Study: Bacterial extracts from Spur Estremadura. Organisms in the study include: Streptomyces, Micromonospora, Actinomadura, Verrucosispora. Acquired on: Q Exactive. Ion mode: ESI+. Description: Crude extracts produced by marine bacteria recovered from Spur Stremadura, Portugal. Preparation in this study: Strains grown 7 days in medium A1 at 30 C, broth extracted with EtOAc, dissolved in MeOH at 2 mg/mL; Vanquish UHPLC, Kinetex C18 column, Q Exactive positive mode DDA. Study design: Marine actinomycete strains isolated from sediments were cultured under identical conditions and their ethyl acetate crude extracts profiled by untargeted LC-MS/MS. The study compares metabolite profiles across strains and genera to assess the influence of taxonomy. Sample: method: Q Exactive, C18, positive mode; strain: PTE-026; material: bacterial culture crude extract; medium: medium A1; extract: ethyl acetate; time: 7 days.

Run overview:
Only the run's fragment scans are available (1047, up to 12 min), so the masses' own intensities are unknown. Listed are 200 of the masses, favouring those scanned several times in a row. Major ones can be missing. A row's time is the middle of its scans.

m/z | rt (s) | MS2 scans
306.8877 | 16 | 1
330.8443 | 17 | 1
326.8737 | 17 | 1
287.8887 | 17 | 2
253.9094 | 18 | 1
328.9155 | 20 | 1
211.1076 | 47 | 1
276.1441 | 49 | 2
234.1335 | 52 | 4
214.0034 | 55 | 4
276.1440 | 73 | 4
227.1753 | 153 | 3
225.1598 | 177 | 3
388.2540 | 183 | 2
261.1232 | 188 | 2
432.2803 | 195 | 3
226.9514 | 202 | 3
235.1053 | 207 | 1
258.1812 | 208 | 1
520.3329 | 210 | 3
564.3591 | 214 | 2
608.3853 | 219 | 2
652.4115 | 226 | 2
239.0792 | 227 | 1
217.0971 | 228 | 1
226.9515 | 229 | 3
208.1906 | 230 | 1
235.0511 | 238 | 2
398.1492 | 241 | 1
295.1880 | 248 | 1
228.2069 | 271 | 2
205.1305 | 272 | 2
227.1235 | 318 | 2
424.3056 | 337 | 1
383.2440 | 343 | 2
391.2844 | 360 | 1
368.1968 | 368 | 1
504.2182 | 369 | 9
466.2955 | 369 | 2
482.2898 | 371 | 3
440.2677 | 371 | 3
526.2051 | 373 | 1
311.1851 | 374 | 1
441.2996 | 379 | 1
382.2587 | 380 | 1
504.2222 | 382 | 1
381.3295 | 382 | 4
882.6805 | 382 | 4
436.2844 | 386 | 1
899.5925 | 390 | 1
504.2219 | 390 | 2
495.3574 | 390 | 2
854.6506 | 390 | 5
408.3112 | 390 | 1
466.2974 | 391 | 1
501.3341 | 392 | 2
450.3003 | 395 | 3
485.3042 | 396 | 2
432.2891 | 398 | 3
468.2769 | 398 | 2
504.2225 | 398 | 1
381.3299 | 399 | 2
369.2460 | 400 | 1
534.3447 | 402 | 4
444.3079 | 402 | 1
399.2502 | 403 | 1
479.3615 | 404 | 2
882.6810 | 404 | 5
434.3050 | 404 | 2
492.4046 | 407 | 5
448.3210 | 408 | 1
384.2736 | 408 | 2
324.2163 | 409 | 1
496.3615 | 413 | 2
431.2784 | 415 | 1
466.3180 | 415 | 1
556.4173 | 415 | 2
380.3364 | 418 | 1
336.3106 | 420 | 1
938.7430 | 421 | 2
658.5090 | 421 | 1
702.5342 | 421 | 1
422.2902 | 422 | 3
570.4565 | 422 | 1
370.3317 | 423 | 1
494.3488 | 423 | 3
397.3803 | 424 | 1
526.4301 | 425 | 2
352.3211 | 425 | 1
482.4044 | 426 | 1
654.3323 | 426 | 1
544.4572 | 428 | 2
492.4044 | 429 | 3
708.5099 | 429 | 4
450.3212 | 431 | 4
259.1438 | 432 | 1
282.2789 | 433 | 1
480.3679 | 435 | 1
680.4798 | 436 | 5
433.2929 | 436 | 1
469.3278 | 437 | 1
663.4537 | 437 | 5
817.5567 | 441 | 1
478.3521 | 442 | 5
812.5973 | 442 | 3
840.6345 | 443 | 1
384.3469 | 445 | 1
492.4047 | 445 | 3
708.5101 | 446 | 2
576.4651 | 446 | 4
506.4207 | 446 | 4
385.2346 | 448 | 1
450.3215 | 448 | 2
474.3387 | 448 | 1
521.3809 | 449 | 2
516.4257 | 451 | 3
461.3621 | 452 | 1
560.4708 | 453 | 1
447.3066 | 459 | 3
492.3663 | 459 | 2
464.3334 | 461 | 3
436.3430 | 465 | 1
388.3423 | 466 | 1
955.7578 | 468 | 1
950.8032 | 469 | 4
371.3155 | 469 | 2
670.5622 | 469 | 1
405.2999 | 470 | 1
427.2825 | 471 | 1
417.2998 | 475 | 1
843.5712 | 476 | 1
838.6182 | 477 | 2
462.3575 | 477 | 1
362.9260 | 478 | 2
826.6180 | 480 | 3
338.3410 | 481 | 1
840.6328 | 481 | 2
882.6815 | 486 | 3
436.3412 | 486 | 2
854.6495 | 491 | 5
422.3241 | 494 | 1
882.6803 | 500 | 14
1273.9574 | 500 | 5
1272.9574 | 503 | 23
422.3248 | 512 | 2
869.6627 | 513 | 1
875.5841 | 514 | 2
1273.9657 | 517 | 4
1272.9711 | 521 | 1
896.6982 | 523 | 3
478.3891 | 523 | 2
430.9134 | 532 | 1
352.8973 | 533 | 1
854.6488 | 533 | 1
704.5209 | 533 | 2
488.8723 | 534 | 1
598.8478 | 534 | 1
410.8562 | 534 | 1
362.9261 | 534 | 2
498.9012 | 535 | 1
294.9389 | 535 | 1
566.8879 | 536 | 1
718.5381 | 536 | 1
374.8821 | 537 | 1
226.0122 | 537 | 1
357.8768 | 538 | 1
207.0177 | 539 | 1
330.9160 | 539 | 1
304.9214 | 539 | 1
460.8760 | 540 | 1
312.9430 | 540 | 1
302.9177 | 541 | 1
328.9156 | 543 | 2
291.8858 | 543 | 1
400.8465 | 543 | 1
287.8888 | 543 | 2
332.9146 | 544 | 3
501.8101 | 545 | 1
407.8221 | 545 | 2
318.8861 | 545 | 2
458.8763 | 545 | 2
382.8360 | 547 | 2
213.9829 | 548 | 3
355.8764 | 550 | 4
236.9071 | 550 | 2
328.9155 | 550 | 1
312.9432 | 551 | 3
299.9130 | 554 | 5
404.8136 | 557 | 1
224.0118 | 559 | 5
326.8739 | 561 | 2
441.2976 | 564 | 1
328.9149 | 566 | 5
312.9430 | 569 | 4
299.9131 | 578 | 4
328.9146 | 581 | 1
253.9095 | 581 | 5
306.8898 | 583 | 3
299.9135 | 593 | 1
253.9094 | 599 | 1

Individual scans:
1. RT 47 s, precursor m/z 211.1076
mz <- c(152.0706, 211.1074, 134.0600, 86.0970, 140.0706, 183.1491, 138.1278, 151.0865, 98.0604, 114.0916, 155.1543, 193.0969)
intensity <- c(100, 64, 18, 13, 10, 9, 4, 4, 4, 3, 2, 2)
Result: [M+H]+ of C10H14N2O3; best candidate, uncertain: CC(=O)NCc1c(CO)cnc(C)c1O.
Chance of each structure for C10H14N2O3 [M+H]+: CC(=O)NCc1c(CO)cnc(C)c1O: 60% | CC(=O)NCc1c(C)cc(C)n(O)c1=O: 4% | not listed: 36%

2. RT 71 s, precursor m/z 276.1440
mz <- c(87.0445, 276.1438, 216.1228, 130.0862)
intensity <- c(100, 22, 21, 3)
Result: Mass differences fit C2H4O2 to 216.1228. [M+H]+ of C12H21NO6, probably 2-[bis(2-acetyloxyethyl)amino]ethyl acetate, CC(=O)OCCN(CCOC(C)=O)CCOC(C)=O. Likely class: Carboxylic acids and derivatives.
Chance of each structure for C12H21NO6 [M+H]+: 2-[bis(2-acetyloxyethyl)amino]ethyl acetate, CC(=O)OCCN(CCOC(C)=O)CCOC(C)=O: 76% | not listed: 24%

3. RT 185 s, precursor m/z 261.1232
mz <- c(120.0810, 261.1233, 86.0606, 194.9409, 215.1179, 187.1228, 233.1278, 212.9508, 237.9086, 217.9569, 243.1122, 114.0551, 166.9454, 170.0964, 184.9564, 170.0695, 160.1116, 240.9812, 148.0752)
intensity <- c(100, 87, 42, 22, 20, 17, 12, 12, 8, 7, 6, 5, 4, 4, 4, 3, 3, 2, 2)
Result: Mass differences fit CO to 233.1278, CH2O2 to 215.1179, C2H2O3 to 187.1228. [M+H]+ of C14H16N2O3; probably cyclo(-L-Phe-D-6-Hyp), O=C1C(Cc2ccccc2)N=C(O)C2(O)CCCN12 or a near isomer.

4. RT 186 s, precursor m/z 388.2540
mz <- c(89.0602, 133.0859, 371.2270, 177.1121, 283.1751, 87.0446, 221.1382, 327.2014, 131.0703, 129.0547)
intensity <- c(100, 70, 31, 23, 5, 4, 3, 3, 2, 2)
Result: C16H34O9, seen as [M+NH4]+; assigned to Octaethylene glycol, OCCOCCOCCOCCOCCOCCOCCOCCO. Likely class: Organooxygen compounds.
Chance of each structure for C16H34O9 [M+NH4]+: Octaethylene glycol, OCCOCCOCCOCCOCCOCCOCCOCCO: 91% | not listed: 9%

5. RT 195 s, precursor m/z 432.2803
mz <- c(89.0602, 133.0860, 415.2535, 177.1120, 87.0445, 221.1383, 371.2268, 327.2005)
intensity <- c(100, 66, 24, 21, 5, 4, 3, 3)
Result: Mass differences fit NH3 to 415.2535. [M+NH4]+ of C18H38O10, probably Nonaethylene glycol, OCCOCCOCCOCCOCCOCCOCCOCCOCCO. Likely class: Organooxygen compounds.
Chance of each structure for C18H38O10 [M+NH4]+: Nonaethylene glycol, OCCOCCOCCOCCOCCOCCOCCOCCOCCO: 88% | not listed: 12%

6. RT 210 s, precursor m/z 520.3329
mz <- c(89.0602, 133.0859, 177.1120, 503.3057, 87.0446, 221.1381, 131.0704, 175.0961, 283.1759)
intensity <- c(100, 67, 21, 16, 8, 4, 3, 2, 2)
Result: Peaks explained: 133.0859 C6H13O3+, 89.0602 C4H9O2+. [M+NH4]+, C22H46O12, OCCOCCOCCOCCOCCOCCOCCOCCOCCOCCOCCO, undecaethylene glycol [level 2]

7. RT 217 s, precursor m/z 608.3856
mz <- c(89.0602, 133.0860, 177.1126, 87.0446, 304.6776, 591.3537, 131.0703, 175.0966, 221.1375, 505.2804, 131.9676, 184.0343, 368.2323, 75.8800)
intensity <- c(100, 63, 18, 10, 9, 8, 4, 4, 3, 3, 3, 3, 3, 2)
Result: Assigned ions: 133.0860 C6H13O3+, 89.0602 C4H9O2+. Level 3: C26H54O14 | [M+NH4]+ | HO-PEG13-OH or isomer | O(CCOCCOCCO)CCOCCOCCOCCOCCOCCOCCOCCOCCOCCO

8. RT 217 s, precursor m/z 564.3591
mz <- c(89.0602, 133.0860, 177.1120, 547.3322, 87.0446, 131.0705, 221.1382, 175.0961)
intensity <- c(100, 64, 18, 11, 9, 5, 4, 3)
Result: C24H50O13, seen as [M+NH4]+. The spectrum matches dodecaethylene glycol, OCCOCCOCCOCCOCCOCCOCCOCCOCCOCCOCCOCCO (MSI level 2).

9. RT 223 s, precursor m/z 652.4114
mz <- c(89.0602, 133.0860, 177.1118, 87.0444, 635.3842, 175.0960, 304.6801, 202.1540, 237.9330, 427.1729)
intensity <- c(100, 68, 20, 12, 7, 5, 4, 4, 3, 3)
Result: Formula C28H58O15, ion [M+NH4]+. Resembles HO-PEG14-OH (OCCOCCOCCOCCOCCOCCOCCOCCOCCOCCOCCOCCOCCOCCO) but not peak for peak; possibly an isomer.

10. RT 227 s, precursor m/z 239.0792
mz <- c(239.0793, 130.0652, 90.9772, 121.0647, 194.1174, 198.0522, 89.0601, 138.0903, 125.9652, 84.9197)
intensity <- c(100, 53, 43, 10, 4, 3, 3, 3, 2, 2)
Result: [M+Na]+ of C12H12N2O2; best candidate, uncertain: N-Acetyl-beta-oxotryptamine, CC(=O)NCC(=O)c1c[nH]c2ccccc12. This ion alone may not settle the call.

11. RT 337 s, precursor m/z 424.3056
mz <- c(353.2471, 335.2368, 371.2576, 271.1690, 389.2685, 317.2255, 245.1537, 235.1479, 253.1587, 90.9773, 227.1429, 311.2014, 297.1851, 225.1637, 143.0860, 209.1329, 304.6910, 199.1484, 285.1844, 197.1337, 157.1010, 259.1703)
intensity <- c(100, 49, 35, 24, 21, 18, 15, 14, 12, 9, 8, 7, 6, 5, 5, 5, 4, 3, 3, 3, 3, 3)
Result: Mass differences fit H2O + NH3 to 389.2685. [M+NH4]+ of C24H38O5; best candidate, uncertain: 7-Ketodeoxycholic acid, CC(CCC(=O)O)C1CCC2C3C(=O)CC4CC(O)CCC4(C)C3CC(O)C12C.
Chance of each structure for C24H38O5 [M+NH4]+: 7-Ketodeoxycholic acid, CC(CCC(=O)O)C1CCC2C3C(=O)CC4CC(O)CCC4(C)C3CC(O)C12C: 65% | not listed: 35%

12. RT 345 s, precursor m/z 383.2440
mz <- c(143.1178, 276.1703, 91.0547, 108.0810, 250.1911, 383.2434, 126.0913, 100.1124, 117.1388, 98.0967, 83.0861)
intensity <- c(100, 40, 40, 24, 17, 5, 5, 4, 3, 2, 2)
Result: Assigned ions: 276.1703 C15H22N3O2+, 143.1178 C7H15N2O+. [M+H]+ of C22H30N4O2, probably 1-benzyl-3-[6-(benzylcarbamoylamino)hexyl]urea, O=C(NCCCCCCNC(=O)NCc1ccccc1)NCc1ccccc1.
Chance of each structure for C22H30N4O2 [M+H]+: 1-benzyl-3-[6-(benzylcarbamoylamino)hexyl]urea, O=C(NCCCCCCNC(=O)NCc1ccccc1)NCc1ccccc1: 74% | not listed: 26%

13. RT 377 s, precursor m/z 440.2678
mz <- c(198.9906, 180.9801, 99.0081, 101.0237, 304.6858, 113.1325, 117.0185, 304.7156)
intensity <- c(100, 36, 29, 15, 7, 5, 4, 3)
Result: Fragments: 198.9906 C4H7O7S+, 180.9801 C4H5O6S+, 99.0081 C4H3O3+. [M+NH4]+ of C20H38O7S; probably Docusate, CCCCC(CC)COC(=O)CC(C(=O)OCC(CC)CCCC)S(=O)(=O)O or a near isomer.
Chance of each structure for C20H38O7S [M+NH4]+: Docusate, CCCCC(CC)COC(=O)CC(C(=O)OCC(CC)CCCC)S(=O)(=O)O: 33% | 1,4-di(octan-3-yloxy)-1,4-dioxobutane-2-sulfonic acid, CCCCCC(CC)OC(=O)CC(C(=O)OC(CC)CCCCC)S(=O)(=O)O: 4% | 1,4-dioctoxy-1,4-dioxobutane-2-sulfonic acid, CCCCCCCCOC(=O)CC(C(=O)OCCCCCCCC)S(=O)(=O)O: 3% | not listed: 60%

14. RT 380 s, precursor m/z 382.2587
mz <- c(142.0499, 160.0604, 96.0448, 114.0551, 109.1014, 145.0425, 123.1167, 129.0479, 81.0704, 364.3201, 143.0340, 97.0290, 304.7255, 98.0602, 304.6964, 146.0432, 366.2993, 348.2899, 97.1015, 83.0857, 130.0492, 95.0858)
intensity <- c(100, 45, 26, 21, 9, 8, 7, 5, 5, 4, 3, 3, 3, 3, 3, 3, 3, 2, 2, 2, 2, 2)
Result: A weak lead: FA 17:2 amide of aspartic acid, C21H35NO5, [M+H]+.

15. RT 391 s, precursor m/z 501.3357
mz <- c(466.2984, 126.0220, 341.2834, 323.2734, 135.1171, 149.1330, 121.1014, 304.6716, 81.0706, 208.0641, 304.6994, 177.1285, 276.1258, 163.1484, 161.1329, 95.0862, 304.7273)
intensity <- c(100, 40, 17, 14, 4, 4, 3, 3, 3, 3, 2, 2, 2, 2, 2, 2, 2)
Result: Mass differences fit H2O + NH3 to 466.2984. Fragment formulas: 466.2984 C26H44NO4S+, 149.1330 C11H17+, 135.1171 C10H15+, 126.0220 C2H8NO3S+. [M+NH4]+ of C26H45NO5S, probably Taurolithocholic acid, CC(CCC(=O)NCCS(=O)(=O)O)C1CCC2C3CCC4CC(O)CCC4(C)C3CCC12C.
Chance of each structure for C26H45NO5S [M+NH4]+: Taurolithocholic acid, CC(CCC(=O)NCCS(=O)(=O)O)C1CCC2C3CCC4CC(O)CCC4(C)C3CCC12C: 73% | not listed: 27%

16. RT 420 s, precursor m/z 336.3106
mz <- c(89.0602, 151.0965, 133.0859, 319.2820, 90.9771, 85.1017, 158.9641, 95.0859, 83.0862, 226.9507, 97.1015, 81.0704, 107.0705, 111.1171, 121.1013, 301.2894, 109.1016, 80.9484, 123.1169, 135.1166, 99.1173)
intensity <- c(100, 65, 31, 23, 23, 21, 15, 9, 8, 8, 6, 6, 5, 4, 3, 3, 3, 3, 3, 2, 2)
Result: Fragments: 319.2820 C18H39O4+, 151.0965 C6H15O4+, 85.1017 C6H13+. Tentatively Triethylene Glycol Monododecyl Ether, CCCCCCCCCCCCOCCOCCOCCO or a related isomer (C18H38O4, [M+NH4]+).

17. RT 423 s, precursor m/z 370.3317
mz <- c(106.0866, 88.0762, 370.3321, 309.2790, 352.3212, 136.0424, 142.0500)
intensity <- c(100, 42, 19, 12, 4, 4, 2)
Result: Assigned product ions: 352.3212 C22H42NO2+, 309.2790 C20H37O2+, 106.0866 C4H12NO2+, 88.0762 C4H10NO+. Probably FA 18:1 amide of diethanolamine, C22H43NO3, as [M+H]+.

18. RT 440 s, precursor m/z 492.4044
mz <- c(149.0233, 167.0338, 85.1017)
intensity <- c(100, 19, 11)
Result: Tentatively Diundecyl phthalate, CCCCCCCCCCCOC(=O)c1ccccc1C(=O)OCCCCCCCCCCC or a related isomer (C30H50O4, [M+NH4]+).

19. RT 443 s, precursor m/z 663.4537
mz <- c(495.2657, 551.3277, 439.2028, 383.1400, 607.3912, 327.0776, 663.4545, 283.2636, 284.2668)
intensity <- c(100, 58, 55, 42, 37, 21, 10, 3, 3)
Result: Assigned ions: 551.3277 C34H48O4P+, 495.2657 C30H40O4P+, 439.2028 C26H32O4P+. Neutral formula C42H63O4P ([M+H]+); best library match Tris(2,4-di-tert-butylphenyl)phosphate, SMILES CC(C)(C)c1ccc(OP(=O)(Oc2ccc(C(C)(C)C)cc2C(C)(C)C)Oc2ccc(C(C)(C)C)cc2C(C)(C)C)c(C(C)(C)C)c1.

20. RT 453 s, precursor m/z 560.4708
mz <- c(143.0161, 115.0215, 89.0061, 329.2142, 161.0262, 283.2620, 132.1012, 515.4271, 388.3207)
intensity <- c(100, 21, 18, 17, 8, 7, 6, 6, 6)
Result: Tentatively dodecyl 3-(3-oxo-3-tetradecoxypropyl)sulfanylpropanoate, CCCCCCCCCCCCCCOC(=O)CCSCCC(=O)OCCCCCCCCCCCC or a related isomer (C32H62O4S, [M+NH4]+).

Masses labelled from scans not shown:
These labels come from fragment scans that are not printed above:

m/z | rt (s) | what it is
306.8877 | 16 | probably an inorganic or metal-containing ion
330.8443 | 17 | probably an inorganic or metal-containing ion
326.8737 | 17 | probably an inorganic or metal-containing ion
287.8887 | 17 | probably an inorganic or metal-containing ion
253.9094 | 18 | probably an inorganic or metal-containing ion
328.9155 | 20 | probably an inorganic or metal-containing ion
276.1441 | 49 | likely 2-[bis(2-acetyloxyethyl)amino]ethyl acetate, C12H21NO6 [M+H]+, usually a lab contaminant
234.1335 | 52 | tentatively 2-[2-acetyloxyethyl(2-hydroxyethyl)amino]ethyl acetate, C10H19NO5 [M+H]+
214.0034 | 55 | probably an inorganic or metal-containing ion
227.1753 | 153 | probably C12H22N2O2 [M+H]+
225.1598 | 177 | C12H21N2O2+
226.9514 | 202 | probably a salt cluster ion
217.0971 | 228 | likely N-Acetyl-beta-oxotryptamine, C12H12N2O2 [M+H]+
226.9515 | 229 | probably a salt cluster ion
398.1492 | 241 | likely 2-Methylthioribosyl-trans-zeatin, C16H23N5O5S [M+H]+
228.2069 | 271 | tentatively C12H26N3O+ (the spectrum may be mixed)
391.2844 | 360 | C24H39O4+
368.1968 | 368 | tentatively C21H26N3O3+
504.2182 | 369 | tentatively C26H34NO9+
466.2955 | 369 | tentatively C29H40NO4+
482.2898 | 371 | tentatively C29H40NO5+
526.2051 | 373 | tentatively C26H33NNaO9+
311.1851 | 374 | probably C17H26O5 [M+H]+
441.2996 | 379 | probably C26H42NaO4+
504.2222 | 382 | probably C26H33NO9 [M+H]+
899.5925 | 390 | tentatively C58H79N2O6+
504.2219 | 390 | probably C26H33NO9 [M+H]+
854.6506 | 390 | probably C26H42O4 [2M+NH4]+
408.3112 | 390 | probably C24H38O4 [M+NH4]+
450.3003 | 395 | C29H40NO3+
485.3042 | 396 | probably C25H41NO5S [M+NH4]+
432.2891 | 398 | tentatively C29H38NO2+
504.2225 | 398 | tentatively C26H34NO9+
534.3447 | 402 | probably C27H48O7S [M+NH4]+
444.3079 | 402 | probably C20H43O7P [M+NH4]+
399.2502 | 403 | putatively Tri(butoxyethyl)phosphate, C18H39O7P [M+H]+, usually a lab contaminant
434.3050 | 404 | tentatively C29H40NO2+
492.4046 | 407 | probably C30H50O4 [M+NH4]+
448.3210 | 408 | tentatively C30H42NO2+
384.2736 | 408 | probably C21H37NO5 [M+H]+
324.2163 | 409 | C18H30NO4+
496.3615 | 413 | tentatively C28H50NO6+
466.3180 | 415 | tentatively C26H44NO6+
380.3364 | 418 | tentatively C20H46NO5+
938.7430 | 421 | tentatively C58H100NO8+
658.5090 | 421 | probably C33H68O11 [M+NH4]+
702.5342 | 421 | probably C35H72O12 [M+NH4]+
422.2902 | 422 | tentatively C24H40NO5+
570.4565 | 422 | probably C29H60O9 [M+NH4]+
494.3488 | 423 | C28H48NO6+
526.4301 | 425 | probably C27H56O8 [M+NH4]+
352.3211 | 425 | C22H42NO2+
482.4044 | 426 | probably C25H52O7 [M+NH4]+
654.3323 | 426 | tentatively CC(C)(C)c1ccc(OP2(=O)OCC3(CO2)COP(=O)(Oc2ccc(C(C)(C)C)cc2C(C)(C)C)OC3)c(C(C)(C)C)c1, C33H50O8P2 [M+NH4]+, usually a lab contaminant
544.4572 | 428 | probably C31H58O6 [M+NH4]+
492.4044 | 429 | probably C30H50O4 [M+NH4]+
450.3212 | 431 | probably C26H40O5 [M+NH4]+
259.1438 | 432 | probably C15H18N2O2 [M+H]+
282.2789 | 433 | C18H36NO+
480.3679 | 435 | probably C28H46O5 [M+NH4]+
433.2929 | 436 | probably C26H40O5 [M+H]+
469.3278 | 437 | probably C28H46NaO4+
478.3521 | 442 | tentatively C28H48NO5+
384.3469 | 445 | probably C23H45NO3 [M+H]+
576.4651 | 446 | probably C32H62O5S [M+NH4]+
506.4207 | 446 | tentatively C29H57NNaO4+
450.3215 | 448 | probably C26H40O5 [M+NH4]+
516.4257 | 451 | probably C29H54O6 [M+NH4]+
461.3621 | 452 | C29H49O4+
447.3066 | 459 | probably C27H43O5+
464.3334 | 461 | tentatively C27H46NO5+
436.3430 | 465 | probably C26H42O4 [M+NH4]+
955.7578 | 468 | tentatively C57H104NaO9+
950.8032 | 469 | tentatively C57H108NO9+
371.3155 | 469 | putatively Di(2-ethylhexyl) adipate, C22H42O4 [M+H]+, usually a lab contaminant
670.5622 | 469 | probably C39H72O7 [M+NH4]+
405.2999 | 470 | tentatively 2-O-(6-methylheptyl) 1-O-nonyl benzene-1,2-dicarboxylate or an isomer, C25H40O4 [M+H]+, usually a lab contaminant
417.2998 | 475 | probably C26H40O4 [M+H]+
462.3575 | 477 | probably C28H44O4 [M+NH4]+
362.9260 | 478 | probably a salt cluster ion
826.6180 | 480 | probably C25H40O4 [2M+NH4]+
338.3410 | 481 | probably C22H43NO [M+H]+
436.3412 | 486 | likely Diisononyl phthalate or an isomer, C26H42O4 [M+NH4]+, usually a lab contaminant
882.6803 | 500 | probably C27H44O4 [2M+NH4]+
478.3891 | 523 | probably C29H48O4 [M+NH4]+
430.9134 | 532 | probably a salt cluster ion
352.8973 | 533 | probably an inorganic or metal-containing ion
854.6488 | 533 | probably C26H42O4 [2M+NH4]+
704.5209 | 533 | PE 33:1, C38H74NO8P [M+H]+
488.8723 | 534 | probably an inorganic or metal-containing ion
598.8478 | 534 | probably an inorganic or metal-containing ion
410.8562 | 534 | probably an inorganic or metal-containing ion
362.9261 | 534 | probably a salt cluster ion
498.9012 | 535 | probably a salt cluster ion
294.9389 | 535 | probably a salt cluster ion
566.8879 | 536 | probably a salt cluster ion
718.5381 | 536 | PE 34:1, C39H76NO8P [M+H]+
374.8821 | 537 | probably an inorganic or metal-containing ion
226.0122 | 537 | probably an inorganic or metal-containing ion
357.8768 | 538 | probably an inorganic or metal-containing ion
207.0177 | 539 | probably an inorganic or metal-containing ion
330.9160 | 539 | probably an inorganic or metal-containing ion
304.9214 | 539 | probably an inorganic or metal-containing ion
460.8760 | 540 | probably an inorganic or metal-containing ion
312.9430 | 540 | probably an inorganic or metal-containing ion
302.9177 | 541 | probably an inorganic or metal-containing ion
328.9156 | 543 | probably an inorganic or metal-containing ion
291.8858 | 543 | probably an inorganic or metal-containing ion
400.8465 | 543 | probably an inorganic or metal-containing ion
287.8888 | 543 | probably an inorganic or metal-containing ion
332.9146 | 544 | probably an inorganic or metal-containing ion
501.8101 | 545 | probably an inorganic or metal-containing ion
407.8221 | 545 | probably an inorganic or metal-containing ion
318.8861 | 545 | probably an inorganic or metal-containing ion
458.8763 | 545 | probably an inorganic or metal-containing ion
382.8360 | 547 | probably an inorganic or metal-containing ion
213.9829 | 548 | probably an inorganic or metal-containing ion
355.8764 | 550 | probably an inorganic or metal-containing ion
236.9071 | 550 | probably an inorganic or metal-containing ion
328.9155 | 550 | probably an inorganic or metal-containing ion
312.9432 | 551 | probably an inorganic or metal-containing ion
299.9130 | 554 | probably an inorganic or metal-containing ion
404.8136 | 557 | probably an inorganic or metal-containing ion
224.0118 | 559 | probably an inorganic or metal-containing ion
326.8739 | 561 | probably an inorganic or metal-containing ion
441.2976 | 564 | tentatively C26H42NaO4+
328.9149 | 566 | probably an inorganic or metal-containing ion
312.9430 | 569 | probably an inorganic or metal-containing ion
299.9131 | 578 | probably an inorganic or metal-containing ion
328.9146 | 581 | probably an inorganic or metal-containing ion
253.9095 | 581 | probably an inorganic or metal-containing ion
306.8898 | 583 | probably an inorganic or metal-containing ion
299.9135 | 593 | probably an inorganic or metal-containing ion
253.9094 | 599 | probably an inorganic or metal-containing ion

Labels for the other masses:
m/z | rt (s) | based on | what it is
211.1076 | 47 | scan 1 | tentatively CC(=O)NCc1c(CO)cnc(C)c1O, C10H14N2O3 [M+H]+
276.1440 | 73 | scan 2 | likely 2-[bis(2-acetyloxyethyl)amino]ethyl acetate, C12H21NO6 [M+H]+, usually a lab contaminant
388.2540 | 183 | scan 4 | Octaethylene glycol, C16H34O9 [M+NH4]+, usually a lab contaminant
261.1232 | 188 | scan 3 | likely cyclo(-L-Phe-D-6-Hyp) or an isomer, C14H16N2O3 [M+H]+
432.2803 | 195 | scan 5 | likely Nonaethylene glycol, C18H38O10 [M+NH4]+, usually a lab contaminant
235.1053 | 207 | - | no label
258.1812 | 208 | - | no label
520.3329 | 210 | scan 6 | putatively undecaethylene glycol, C22H46O12 [M+NH4]+, usually a lab contaminant
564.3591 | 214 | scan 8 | putatively dodecaethylene glycol, C24H50O13 [M+NH4]+, usually a lab contaminant
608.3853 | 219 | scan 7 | tentatively HO-PEG13-OH or an isomer, C26H54O14 [M+NH4]+, usually a lab contaminant
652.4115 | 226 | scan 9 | tentatively HO-PEG14-OH or an isomer, C28H58O15 [M+NH4]+, usually a lab contaminant
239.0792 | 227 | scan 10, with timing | probably [M+Na]+ of the molecule that gives 217.0971 (likely N-Acetyl-beta-oxotryptamine)
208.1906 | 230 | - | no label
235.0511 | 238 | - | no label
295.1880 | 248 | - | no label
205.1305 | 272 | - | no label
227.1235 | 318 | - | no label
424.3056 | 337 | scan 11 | tentatively 7-Ketodeoxycholic acid, C24H38O5 [M+NH4]+
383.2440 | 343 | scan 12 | likely 1-benzyl-3-[6-(benzylcarbamoylamino)hexyl]urea, C22H30N4O2 [M+H]+, usually a lab contaminant
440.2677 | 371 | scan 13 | likely Docusate or an isomer, C20H38O7S [M+NH4]+, usually a lab contaminant
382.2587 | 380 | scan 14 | tentatively FA 17:2 amide of aspartic acid, C21H35NO5 [M+H]+
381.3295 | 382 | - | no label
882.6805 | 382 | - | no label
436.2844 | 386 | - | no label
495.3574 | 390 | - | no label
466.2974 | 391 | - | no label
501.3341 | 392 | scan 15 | likely Taurolithocholic acid, C26H45NO5S [M+NH4]+
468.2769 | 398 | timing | probably [M+H]+ of the molecule that gives 485.3042 (C25H41NO5S)
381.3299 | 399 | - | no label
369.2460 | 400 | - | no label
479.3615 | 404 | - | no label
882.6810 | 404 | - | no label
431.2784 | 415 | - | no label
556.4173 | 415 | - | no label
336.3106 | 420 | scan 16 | tentatively Triethylene Glycol Monododecyl Ether or an isomer, C18H38O4 [M+NH4]+, usually a lab contaminant
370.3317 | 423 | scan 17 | likely FA 18:1 amide of diethanolamine, C22H43NO3 [M+H]+, usually a lab contaminant
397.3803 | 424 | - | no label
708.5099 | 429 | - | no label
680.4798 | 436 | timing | probably [M+NH4]+ of the molecule that gives 663.4537 (putatively Tris(2,4-di-tert-butylphenyl)phosphate), usually a lab contaminant
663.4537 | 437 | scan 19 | putatively Tris(2,4-di-tert-butylphenyl)phosphate, C42H63O4P [M+H]+, usually a lab contaminant
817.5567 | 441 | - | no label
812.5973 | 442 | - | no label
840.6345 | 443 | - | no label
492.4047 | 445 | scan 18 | tentatively Diundecyl phthalate or an isomer, C30H50O4 [M+NH4]+, usually a lab contaminant
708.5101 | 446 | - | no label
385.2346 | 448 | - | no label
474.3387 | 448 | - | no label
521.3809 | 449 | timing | probably [M+Na]+ of the molecule that gives 516.4257 (C29H54O6)
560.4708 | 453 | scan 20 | tentatively dodecyl 3-(3-oxo-3-tetradecoxypropyl)sulfanylpropanoate or an isomer, C32H62O4S [M+NH4]+, usually a lab contaminant
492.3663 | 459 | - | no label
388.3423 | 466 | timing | probably [M+NH4]+ of the molecule that gives 371.3155 (putatively Di(2-ethylhexyl) adipate), usually a lab contaminant
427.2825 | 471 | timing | probably [M+Na]+ of the molecule that gives 405.2999 (C25H40O4), usually a lab contaminant
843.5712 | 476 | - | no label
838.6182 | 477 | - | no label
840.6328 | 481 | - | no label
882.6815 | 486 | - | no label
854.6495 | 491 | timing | probably [2M+NH4]+ of the molecule that gives 436.3412 (likely Diisononyl phthalate or an isomer), usually a lab contaminant
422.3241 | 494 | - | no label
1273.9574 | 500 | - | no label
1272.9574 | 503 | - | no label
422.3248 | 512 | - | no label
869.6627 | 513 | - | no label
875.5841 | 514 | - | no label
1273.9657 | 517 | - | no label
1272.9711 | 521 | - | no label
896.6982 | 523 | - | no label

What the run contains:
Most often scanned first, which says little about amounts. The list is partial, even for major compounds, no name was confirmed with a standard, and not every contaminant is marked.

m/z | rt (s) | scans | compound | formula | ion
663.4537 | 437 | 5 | putatively Tris(2,4-di-tert-butylphenyl)phosphate, usually a lab contaminant | C42H63O4P | [M+H]+
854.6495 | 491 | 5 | likely Diisononyl phthalate or an isomer, usually a lab contaminant | C26H42O4 | probably [2M+NH4]+
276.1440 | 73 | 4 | likely 2-[bis(2-acetyloxyethyl)amino]ethyl acetate, usually a lab contaminant | C12H21NO6 | [M+H]+
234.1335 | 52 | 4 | tentatively 2-[2-acetyloxyethyl(2-hydroxyethyl)amino]ethyl acetate | C10H19NO5 | [M+H]+
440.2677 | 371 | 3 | likely Docusate or an isomer, usually a lab contaminant | C20H38O7S | [M+NH4]+
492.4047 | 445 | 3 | tentatively Diundecyl phthalate or an isomer, usually a lab contaminant | C30H50O4 | [M+NH4]+
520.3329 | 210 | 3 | putatively undecaethylene glycol, usually a lab contaminant | C22H46O12 | [M+NH4]+
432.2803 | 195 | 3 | likely Nonaethylene glycol, usually a lab contaminant | C18H38O10 | [M+NH4]+
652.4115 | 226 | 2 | tentatively HO-PEG14-OH or an isomer, usually a lab contaminant | C28H58O15 | [M+NH4]+
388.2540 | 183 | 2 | Octaethylene glycol, usually a lab contaminant | C16H34O9 | [M+NH4]+
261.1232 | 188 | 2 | likely cyclo(-L-Phe-D-6-Hyp) or an isomer | C14H16N2O3 | [M+H]+
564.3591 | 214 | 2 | putatively dodecaethylene glycol, usually a lab contaminant | C24H50O13 | [M+NH4]+
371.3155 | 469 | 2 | putatively Di(2-ethylhexyl) adipate, usually a lab contaminant | C22H42O4 | [M+H]+
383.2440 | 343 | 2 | likely 1-benzyl-3-[6-(benzylcarbamoylamino)hexyl]urea, usually a lab contaminant | C22H30N4O2 | [M+H]+
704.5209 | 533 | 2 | PE 33:1 | C38H74NO8P | [M+H]+
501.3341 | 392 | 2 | likely Taurolithocholic acid | C26H45NO5S | [M+NH4]+
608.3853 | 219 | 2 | tentatively HO-PEG13-OH or an isomer, usually a lab contaminant | C26H54O14 | [M+NH4]+
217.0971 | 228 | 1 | likely N-Acetyl-beta-oxotryptamine | C12H12N2O2 | [M+H]+
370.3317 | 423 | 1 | likely FA 18:1 amide of diethanolamine, usually a lab contaminant | C22H43NO3 | [M+H]+
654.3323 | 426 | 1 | tentatively CC(C)(C)c1ccc(OP2(=O)OCC3(CO2)COP(=O)(Oc2ccc(C(C)(C)C)cc2C(C)(C)C)OC3)c(C(C)(C)C)c1, usually a lab contaminant | C33H50O8P2 | [M+NH4]+
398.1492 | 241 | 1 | likely 2-Methylthioribosyl-trans-zeatin | C16H23N5O5S | [M+H]+
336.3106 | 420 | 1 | tentatively Triethylene Glycol Monododecyl Ether or an isomer, usually a lab contaminant | C18H38O4 | [M+NH4]+
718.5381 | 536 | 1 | PE 34:1 | C39H76NO8P | [M+H]+
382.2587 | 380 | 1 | tentatively FA 17:2 amide of aspartic acid | C21H35NO5 | [M+H]+
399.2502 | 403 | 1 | putatively Tri(butoxyethyl)phosphate, usually a lab contaminant | C18H39O7P | [M+H]+
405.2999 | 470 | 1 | tentatively 2-O-(6-methylheptyl) 1-O-nonyl benzene-1,2-dicarboxylate or an isomer, usually a lab contaminant | C25H40O4 | [M+H]+
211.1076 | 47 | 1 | tentatively CC(=O)NCc1c(CO)cnc(C)c1O | C10H14N2O3 | [M+H]+
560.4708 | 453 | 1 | tentatively dodecyl 3-(3-oxo-3-tetradecoxypropyl)sulfanylpropanoate or an isomer, usually a lab contaminant | C32H62O4S | [M+NH4]+
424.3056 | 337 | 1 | tentatively 7-Ketodeoxycholic acid | C24H38O5 | [M+NH4]+